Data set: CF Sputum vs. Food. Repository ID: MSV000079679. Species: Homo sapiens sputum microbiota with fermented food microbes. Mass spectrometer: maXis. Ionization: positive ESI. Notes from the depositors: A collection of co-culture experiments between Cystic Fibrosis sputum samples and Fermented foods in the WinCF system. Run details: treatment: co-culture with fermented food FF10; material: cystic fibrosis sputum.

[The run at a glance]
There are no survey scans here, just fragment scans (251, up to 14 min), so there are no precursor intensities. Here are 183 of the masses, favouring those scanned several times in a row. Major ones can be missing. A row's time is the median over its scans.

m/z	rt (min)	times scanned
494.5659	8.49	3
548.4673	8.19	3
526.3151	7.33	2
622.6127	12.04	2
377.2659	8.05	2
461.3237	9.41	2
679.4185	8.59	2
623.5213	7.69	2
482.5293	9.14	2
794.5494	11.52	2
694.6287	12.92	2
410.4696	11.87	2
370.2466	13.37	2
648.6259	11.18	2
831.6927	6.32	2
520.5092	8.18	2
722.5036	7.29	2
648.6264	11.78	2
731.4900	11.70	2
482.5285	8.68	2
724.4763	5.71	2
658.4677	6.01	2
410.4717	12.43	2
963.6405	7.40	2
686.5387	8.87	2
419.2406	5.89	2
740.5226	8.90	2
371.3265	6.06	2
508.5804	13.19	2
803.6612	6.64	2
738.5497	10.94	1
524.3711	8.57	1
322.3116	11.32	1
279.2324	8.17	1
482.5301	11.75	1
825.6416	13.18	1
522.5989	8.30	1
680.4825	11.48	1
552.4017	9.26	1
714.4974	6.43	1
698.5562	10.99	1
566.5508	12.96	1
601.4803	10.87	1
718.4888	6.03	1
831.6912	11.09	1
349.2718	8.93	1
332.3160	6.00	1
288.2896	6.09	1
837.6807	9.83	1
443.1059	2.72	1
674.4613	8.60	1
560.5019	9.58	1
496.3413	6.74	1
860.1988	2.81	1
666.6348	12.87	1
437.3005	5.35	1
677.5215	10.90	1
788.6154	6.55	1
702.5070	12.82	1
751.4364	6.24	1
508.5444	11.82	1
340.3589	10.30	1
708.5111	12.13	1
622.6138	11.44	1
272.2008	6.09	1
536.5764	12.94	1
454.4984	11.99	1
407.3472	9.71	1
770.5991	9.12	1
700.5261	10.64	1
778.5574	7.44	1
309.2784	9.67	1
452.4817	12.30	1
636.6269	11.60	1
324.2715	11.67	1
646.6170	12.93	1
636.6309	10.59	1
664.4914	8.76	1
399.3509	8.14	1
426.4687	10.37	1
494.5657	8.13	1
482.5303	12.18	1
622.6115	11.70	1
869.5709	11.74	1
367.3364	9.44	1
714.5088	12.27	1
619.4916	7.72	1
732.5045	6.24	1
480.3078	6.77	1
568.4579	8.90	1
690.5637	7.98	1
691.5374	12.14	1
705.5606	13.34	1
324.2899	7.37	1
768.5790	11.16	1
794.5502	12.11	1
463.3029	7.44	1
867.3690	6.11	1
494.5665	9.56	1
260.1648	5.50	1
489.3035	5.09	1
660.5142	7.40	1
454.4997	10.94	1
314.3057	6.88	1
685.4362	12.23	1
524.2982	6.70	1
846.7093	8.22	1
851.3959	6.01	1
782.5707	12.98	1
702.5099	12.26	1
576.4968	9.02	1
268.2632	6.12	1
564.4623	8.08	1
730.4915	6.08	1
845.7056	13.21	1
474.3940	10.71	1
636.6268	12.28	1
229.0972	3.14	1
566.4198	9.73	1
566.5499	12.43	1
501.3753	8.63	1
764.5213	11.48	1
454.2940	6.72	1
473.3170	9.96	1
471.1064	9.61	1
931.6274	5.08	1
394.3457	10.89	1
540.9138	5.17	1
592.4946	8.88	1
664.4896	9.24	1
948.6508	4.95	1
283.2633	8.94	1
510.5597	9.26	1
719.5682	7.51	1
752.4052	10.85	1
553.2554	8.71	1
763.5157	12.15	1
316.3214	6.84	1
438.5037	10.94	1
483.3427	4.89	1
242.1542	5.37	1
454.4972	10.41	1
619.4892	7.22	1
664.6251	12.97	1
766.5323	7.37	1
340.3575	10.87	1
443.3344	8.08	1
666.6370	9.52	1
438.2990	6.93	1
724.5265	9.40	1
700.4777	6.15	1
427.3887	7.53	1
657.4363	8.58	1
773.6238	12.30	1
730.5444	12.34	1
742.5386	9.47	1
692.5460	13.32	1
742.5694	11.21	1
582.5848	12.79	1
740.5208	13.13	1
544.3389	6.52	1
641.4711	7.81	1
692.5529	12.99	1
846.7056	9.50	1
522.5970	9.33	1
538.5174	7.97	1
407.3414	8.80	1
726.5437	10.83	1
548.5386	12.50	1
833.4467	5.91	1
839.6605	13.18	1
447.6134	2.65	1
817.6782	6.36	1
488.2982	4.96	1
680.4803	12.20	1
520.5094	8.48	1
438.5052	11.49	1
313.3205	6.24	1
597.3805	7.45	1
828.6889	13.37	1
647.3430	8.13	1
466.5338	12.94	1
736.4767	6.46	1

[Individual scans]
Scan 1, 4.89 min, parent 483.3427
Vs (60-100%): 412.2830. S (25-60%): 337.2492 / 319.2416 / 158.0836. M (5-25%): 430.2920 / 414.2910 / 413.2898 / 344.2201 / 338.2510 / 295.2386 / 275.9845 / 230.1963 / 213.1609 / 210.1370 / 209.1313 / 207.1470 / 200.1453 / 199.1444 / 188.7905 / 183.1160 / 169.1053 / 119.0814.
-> Likely glycocholic acid, CC(CCC(=O)NCC(=O)O)C1CCC2C3C(O)CC4CC(O)CCC4(C)C3CC(O)C12C or a close isomer (C26H43NO6, [M+NH4]+). Class: Steroids and steroid derivatives.
Possible structures for C26H43NO6 [M+NH4]+ (probability): glycocholic acid, CC(CCC(=O)NCC(=O)O)C1CCC2C3C(O)CC4CC(O)CCC4(C)C3CC(O)C12C (10%) | CC(CCC(=O)NCC(=O)O)C1CCC2C3CC(O)C4CC(O)CCC4(C)C3CC(O)C12C (8%) | CC(CCC(=O)NCC(=O)O)C1CCC2C3CC(O)C4C(O)CCCC4(C)C3CC(O)C12C (7%) | other (75%)
Peak assignments: 413.2898 = C23H41O6+ (C3H6N2 lost) | 412.2830 = C23H40O6+• | 337.2492 = C19H33N2O3+ | 319.2416 = C24H31+ | 295.2386 = C17H31N2O2+ | 213.1609 = C11H21N2O2+ | 210.1370 = C11H18N2O2+• | 199.1444 = C10H19N2O2+ | 158.0836 = C10H10N2+• | 119.0814 = C4H11N2O2+

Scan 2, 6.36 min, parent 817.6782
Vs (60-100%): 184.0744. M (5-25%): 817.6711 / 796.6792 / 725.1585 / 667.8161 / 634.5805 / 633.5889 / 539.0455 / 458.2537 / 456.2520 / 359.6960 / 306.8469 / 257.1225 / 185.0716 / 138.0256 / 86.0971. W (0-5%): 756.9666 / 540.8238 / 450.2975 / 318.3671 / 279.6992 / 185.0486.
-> Likely the lipid PC O-38:2 (C46H90NO7P, [M+NH4]+).
Peak assignments: 817.6711 = C46H94N2O7P+ (precursor) | 450.2975 = C22H45NO6P+ | 185.0716 = C11H9N2O+ | 86.0971 = C5H12N+

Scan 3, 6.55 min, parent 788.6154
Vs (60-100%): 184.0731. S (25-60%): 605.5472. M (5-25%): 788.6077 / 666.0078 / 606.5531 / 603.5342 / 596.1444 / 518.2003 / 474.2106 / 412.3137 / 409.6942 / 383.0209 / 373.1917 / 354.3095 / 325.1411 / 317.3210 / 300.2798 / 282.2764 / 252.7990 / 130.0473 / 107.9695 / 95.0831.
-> [M+H]+ of PC 36:1, C44H86NO8P (rule-based lipid annotation).
Peak assignments: 603.5342 = C39H71O4+ | 373.1917 = C22H30O3P+ | 325.1411 = C13H26O7P+ | 317.3210 = C23H41+

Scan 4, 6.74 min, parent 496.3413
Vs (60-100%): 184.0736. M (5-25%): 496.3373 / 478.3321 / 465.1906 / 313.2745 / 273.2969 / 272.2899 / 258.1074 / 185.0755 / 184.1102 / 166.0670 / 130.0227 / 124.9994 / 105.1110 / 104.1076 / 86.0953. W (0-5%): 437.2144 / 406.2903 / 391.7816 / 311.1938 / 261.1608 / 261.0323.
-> [M+H]+ of LPC 16:0, C24H50NO7P (rule-based lipid annotation).
Peak assignments: 496.3373 = C24H51NO7P+ (precursor) | 478.3321 = C24H49NO6P+ (H2O lost) | 313.2745 = C19H37O3+ | 261.1608 = C13H26O3P+ | 184.1102 = C6H19NO3P+ | 124.9994 = C2H6O4P+ | 104.1076 = C5H14NO+

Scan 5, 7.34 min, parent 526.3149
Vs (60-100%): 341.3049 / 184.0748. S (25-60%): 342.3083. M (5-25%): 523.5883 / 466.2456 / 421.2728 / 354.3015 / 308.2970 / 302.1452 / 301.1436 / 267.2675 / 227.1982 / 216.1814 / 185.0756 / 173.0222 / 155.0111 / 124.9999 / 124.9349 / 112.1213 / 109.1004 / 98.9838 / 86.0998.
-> Likely the lipid LPS 18:0 (C24H48NO9P, [M+H]+).
Peak assignments: 421.2728 = C21H42O6P+ | 354.3015 = C21H40NO3+ | 341.3049 = C21H41O3+ | 267.2675 = C18H35O+ | 173.0222 = C3H10O6P+ | 155.0111 = C3H8O5P+ | 124.9999 = C2H6O4P+ | 109.1004 = C8H13+ | 98.9838 = H4O4P+

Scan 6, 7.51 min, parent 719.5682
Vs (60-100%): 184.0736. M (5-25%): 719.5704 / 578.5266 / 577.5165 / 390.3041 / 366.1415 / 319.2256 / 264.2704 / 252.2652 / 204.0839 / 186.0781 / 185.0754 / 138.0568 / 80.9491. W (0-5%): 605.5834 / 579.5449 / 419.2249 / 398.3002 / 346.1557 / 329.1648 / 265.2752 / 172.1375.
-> Tentatively the lipid SM 34:1;O3 (C39H79N2O7P, [M+H]+).
Peak assignments: 719.5704 = C39H80N2O7P+ (precursor) | 579.5449 = C36H71N2O3+ | 578.5266 = C33H73NO4P+

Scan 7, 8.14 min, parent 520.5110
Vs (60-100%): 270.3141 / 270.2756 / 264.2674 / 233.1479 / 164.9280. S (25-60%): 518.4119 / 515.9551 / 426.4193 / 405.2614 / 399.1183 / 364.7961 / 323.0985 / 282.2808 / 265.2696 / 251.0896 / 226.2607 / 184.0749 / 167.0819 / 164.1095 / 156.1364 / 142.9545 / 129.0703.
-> Lipid: Cer 18:1;O2/16:0 (C34H67NO3, [M+H-H2O]+).
Peak assignments: 282.2808 = C18H36NO+ | 129.0703 = C10H9+

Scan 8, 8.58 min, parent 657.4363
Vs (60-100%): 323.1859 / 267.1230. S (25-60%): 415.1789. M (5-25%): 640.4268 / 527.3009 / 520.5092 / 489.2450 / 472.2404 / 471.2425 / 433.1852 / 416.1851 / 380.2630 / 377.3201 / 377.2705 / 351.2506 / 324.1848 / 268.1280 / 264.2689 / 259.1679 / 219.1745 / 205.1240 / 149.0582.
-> [M+H]+ of C39H60O8; best candidate, uncertain: CC(C)(C)c1cc(CCC(=O)OCC(CO)(CO)COC(=O)CCc2cc(C(C)(C)C)c(O)c(C(C)(C)C)c2)cc(C(C)(C)C)c1O. Class: Benzene and substituted derivatives. This scan alone may not settle the call.
Possible structures for C39H60O8 [M+H]+ (probability): CC(C)(C)c1cc(CCC(=O)OCC(CO)(CO)COC(=O)CCc2cc(C(C)(C)C)c(O)c(C(C)(C)C)c2)cc(C(C)(C)C)c1O (59%) | CC(C)(C)c1cc(CCC(=O)OCC(C)(COC(=O)CCc2cc(C(C)(C)C)c(O)c(C(C)(C)C)c2)C(O)O)cc(C(C)(C)C)c1O (5%) | other (36%)
Peak assignments: 527.3009 = C31H43O7+ | 433.1852 = C23H29O8+ | 377.3201 = C28H41+ | 377.2705 = C23H37O4+ | 323.1859 = C18H27O5+ | 267.1230 = C14H19O5+ | 219.1745 = C15H23O+

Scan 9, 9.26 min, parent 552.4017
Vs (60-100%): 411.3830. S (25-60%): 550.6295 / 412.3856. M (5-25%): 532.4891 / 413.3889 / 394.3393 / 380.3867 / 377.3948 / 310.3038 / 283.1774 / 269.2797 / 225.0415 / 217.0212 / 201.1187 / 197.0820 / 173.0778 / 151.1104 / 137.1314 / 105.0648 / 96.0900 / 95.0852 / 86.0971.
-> Fragments are those of a lysophosphatidylethanolamine. Mass fits LPE 23:0, C28H58NO7P, as [M+H]+.
Peak assignments: 411.3830 = C26H51O3+ | 283.1774 = C15H25NO4+• | 197.0820 = C10H13O4+ | 95.0852 = C7H11+

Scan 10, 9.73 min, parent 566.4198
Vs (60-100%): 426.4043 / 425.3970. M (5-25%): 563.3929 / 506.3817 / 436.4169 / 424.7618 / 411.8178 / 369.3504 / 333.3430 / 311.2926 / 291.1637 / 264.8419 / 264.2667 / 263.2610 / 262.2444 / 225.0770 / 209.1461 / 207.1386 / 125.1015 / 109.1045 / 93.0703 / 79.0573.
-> LPE 24:0, C29H60NO7P, [M+H]+; lysophosphatidylethanolamine by its class-specific fragments.
Peak assignments: 436.4169 = C28H54NO2+ | 369.3504 = C27H45+ | 207.1386 = C13H19O2+ | 93.0703 = C7H9+

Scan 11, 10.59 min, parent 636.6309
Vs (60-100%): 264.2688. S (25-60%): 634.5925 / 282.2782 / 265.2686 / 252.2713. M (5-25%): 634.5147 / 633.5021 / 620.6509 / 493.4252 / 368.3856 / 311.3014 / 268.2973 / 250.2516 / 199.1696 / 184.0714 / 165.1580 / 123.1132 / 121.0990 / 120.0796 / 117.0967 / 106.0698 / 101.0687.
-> Level 3: Cer 18:1;O2/23:0 | C41H81NO3 | [M+H]+.
Peak assignments: 282.2782 = C18H36NO+ | 264.2688 = C18H34N+ | 199.1696 = C12H23O2+

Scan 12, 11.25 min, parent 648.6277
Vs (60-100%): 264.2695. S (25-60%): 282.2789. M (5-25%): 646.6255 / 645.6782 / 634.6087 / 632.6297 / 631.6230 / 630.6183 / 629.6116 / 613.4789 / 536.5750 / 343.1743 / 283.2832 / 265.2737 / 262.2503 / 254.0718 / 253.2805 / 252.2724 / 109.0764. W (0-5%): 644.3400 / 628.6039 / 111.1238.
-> Cer 18:1;O2/24:1, C42H81NO3, [M+H]+; ceramide by its class-specific fragments.
Peak assignments: 630.6183 = C42H80NO2+ (H2O lost) | 536.5750 = C36H74NO+ | 282.2789 = C18H36NO+ | 264.2695 = C18H34N+

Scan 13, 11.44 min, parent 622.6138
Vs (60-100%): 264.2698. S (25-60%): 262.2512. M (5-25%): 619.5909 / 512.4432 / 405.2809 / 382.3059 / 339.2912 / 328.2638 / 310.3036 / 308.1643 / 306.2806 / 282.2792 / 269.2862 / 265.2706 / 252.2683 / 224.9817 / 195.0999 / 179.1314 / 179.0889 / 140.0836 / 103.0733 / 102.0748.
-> Lipid: Cer 18:1;O2/22:0 (C40H79NO3, [M+H]+).
Peak assignments: 339.2912 = C21H39O3+ | 306.2806 = C20H36NO+ | 282.2792 = C18H36NO+ | 264.2698 = C18H34N+ | 252.2683 = C17H34N+ | 179.1314 = C11H17NO+•

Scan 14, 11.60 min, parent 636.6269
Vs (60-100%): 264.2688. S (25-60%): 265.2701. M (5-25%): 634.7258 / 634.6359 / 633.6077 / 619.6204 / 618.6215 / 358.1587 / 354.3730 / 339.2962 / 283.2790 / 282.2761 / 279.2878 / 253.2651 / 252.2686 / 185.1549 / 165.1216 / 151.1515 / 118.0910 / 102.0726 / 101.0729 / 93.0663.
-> Likely formula C41H81NO3 ([M+H]+, ion C41H82NO3+).

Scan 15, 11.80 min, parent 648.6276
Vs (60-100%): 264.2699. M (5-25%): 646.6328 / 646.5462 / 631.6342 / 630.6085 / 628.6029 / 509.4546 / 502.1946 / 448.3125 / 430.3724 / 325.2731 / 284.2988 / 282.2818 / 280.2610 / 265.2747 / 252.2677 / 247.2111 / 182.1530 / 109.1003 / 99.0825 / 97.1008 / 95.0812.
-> Cer 18:1;O2/24:1, C42H81NO3, [M+H]+; ceramide by its class-specific fragments.
Peak assignments: 325.2731 = C20H37O3+ | 264.2699 = C18H34N+ | 252.2677 = C17H34N+ | 97.1008 = C7H13+

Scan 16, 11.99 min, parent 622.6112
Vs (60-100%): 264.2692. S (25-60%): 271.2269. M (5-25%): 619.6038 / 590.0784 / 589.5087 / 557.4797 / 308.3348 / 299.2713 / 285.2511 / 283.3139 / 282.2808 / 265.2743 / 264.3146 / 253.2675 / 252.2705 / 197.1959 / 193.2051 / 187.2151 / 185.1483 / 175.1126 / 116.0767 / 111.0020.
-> Fragments are those of a ceramide. Mass fits Cer 18:1;O2/22:0, C40H79NO3, as [M+H]+.
Peak assignments: 282.2808 = C18H36NO+ | 271.2269 = C16H31O3+ | 264.2692 = C18H34N+ | 175.1126 = C12H15O+

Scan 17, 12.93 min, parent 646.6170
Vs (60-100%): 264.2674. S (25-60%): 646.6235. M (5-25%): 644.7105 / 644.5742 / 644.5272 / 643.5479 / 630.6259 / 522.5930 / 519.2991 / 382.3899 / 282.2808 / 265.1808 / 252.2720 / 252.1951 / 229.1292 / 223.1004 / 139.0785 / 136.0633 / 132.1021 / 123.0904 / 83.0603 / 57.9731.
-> The fragments point to ceramide: Cer 18:1;O2/24:2, C42H79NO3, [M+H]+.
Peak assignments: 282.2808 = C18H36NO+ | 265.1808 = C16H25O3+ | 252.1951 = C15H26NO2+ | 132.1021 = C6H14NO2+

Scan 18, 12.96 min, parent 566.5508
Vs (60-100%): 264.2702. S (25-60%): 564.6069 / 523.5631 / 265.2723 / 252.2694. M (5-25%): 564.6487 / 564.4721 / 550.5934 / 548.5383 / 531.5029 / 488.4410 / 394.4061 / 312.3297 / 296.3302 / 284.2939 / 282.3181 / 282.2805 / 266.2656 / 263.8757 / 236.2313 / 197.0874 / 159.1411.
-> Level 3: Cer 18:1;O2/18:0 | C36H71NO3 | [M+H]+.
Peak assignments: 548.5383 = C36H70NO2+ (H2O lost) | 394.4061 = C26H52NO+ | 296.3302 = C20H42N+ | 284.2939 = C18H38NO+ | 282.2805 = C18H36NO+ | 264.2702 = C18H34N+ | 252.2694 = C17H34N+

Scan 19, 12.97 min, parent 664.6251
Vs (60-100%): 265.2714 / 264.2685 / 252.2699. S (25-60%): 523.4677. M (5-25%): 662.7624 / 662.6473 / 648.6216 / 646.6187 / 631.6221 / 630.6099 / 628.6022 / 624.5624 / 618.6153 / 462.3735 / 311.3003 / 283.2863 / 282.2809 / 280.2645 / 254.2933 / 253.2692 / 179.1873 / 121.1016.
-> Likely the lipid Cer 42:2;O3 (C42H81NO4, [M+H]+).

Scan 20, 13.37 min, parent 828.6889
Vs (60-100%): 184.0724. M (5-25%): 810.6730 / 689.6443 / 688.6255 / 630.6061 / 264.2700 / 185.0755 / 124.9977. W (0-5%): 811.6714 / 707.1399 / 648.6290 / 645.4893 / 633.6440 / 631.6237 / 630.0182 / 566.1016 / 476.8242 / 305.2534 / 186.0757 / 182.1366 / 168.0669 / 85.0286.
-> [M+H]+ of PC O-40:2, C48H94NO7P (rule-based lipid annotation).
Peak assignments: 810.6730 = C48H93NO6P+ (H2O lost) | 689.6443 = C45H85O4+ | 688.6255 = C44H82NO4+ | 264.2700 = C18H34N+

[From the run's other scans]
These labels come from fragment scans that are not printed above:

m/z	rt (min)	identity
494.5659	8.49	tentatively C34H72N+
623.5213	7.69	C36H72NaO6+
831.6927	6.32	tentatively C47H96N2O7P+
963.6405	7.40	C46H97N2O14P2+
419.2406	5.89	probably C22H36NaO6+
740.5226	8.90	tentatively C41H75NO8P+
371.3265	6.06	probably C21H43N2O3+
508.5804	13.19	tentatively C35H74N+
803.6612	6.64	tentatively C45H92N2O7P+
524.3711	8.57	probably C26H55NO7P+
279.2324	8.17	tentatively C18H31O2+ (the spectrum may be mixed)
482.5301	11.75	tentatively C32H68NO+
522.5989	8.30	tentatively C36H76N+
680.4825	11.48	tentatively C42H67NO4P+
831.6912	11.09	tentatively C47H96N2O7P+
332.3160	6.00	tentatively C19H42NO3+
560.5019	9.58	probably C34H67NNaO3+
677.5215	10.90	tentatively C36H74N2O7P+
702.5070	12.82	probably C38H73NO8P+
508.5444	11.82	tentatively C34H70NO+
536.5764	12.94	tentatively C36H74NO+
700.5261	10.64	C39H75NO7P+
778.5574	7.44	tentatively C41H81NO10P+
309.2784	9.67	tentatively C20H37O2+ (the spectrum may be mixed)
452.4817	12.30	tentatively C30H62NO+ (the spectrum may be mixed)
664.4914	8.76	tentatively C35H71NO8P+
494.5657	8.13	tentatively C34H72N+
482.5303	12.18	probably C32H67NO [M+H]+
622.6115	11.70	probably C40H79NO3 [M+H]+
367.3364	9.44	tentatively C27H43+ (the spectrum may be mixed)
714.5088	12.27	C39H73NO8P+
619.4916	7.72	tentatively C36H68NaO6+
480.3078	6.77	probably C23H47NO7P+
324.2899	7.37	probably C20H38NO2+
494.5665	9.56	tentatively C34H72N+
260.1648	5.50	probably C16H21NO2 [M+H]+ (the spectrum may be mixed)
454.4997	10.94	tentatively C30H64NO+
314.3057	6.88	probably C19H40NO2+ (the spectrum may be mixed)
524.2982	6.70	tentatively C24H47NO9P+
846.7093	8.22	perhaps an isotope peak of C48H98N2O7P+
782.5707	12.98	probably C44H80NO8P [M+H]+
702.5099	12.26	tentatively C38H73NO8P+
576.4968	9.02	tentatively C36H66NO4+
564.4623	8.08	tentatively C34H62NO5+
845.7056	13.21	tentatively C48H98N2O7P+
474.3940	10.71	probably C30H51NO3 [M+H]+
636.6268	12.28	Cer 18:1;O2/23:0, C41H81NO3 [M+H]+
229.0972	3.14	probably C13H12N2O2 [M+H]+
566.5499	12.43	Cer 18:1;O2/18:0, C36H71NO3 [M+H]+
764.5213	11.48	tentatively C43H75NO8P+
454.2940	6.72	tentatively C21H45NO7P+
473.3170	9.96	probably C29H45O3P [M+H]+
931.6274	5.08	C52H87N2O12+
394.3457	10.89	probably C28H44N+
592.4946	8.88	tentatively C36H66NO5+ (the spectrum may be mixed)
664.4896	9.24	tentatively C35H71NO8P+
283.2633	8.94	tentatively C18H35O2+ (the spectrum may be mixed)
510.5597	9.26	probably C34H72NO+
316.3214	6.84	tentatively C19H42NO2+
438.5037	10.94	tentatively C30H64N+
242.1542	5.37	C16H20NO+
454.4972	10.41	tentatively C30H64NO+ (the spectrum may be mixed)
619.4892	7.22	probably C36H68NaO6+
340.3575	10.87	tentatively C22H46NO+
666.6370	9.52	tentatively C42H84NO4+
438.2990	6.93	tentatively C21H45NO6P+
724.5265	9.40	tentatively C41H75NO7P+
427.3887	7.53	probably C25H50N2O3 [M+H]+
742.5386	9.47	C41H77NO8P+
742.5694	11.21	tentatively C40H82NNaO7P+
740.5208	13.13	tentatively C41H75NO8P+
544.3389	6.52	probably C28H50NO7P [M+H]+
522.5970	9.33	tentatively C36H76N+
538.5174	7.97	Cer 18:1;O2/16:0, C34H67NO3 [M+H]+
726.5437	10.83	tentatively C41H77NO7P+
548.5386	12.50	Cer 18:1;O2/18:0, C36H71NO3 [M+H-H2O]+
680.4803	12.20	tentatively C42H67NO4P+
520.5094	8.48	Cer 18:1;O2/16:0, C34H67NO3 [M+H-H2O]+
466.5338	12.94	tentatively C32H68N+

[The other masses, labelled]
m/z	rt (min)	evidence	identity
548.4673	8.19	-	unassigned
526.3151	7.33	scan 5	likely LPS 18:0, C24H48NO9P [M+H]+
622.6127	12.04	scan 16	Cer 18:1;O2/22:0, C40H79NO3 [M+H]+
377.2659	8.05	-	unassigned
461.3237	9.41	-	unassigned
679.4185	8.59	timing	probably [M+Na]+ of the molecule that gives 657.4363 (C39H60O8), usually a lab contaminant
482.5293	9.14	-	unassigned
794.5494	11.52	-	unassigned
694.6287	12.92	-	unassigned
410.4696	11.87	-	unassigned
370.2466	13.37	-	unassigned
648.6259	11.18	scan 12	Cer 18:1;O2/24:1, C42H81NO3 [M+H]+
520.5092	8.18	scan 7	Cer 18:1;O2/16:0, C34H67NO3 [M+H-H2O]+
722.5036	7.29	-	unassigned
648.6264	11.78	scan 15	Cer 18:1;O2/24:1, C42H81NO3 [M+H]+
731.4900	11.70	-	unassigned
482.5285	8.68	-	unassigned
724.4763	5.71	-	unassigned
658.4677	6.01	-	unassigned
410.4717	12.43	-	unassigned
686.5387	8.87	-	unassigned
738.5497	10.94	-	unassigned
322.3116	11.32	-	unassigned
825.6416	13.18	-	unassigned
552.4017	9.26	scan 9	LPE 23:0, C28H58NO7P [M+H]+
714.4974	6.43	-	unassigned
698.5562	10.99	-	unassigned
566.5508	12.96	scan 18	Cer 18:1;O2/18:0, C36H71NO3 [M+H]+
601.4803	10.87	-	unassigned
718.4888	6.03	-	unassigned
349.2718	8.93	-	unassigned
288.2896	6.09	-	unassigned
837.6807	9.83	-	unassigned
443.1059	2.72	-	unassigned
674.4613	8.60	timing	probably [M+NH4]+ of the molecule that gives 657.4363 (C39H60O8), usually a lab contaminant
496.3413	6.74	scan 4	LPC 16:0, C24H50NO7P [M+H]+
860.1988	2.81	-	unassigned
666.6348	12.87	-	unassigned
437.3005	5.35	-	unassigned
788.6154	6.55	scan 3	PC 36:1, C44H86NO8P [M+H]+
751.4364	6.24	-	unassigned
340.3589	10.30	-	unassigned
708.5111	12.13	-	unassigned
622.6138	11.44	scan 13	Cer 18:1;O2/22:0, C40H79NO3 [M+H]+
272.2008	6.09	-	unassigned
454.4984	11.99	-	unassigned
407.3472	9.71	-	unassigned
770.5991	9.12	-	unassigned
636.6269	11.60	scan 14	probably C41H81NO3 [M+H]+
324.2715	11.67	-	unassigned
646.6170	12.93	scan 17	Cer 18:1;O2/24:2, C42H79NO3 [M+H]+
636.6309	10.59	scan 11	Cer 18:1;O2/23:0, C41H81NO3 [M+H]+
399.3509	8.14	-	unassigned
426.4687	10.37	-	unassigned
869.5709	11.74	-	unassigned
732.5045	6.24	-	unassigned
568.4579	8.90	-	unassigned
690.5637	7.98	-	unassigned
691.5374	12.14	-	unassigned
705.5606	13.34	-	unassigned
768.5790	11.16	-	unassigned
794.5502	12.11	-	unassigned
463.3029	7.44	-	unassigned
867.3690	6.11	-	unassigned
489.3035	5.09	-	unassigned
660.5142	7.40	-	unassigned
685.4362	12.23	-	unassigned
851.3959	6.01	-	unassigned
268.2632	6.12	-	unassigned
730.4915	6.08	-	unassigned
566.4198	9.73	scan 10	LPE 24:0, C29H60NO7P [M+H]+
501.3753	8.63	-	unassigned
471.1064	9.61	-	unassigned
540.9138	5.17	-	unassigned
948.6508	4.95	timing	probably [2M+NH4]+ of the molecule that gives 483.3427 (likely glycocholic acid or an isomer)
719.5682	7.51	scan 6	tentatively SM 34:1;O3, C39H79N2O7P [M+H]+
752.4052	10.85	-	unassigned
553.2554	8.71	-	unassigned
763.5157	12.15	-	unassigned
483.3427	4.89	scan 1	likely glycocholic acid or an isomer, C26H43NO6 [M+NH4]+
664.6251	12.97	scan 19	likely Cer 42:2;O3, C42H81NO4 [M+H]+
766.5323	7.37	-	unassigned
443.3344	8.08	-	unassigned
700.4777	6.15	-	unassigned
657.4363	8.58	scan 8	tentatively CC(C)(C)c1cc(CCC(=O)OCC(CO)(CO)COC(=O)CCc2cc(C(C)(C)C)c(O)c(C(C)(C)C)c2)cc(C(C)(C)C)c1O, C39H60O8 [M+H]+, usually a lab contaminant
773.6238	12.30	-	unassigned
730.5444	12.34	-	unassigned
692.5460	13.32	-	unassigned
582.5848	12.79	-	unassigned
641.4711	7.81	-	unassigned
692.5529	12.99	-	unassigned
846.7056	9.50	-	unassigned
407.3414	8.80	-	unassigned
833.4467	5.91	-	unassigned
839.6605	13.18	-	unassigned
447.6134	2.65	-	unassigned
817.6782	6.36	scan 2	likely PC O-38:2, C46H90NO7P [M+NH4]+
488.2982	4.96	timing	probably [M+Na]+ of the molecule that gives 483.3427 (likely glycocholic acid or an isomer)
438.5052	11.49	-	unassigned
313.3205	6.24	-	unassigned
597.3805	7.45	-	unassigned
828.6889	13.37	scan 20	PC O-40:2, C48H94NO7P [M+H]+
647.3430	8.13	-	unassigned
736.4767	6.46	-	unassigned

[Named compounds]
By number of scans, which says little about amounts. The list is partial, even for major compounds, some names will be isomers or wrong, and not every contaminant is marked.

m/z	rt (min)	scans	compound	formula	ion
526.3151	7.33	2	likely LPS 18:0	C24H48NO9P	[M+H]+
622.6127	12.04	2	Cer 18:1;O2/22:0	C40H79NO3	[M+H]+
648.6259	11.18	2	Cer 18:1;O2/24:1	C42H81NO3	[M+H]+
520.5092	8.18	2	Cer 18:1;O2/16:0	C34H67NO3	[M+H-H2O]+
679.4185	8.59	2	tentatively CC(C)(C)c1cc(CCC(=O)OCC(CO)(CO)COC(=O)CCc2cc(C(C)(C)C)c(O)c(C(C)(C)C)c2)cc(C(C)(C)C)c1O, usually a lab contaminant	C39H60O8	probably [M+Na]+
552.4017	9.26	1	LPE 23:0	C28H58NO7P	[M+H]+
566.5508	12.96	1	Cer 18:1;O2/18:0	C36H71NO3	[M+H]+
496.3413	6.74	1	LPC 16:0	C24H50NO7P	[M+H]+
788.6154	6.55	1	PC 36:1	C44H86NO8P	[M+H]+
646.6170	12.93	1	Cer 18:1;O2/24:2	C42H79NO3	[M+H]+
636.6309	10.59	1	Cer 18:1;O2/23:0	C41H81NO3	[M+H]+
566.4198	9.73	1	LPE 24:0	C29H60NO7P	[M+H]+
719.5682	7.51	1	tentatively SM 34:1;O3	C39H79N2O7P	[M+H]+
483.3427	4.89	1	likely glycocholic acid or an isomer	C26H43NO6	[M+NH4]+
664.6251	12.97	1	likely Cer 42:2;O3	C42H81NO4	[M+H]+
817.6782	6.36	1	likely PC O-38:2	C46H90NO7P	[M+NH4]+
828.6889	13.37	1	PC O-40:2	C48H94NO7P	[M+H]+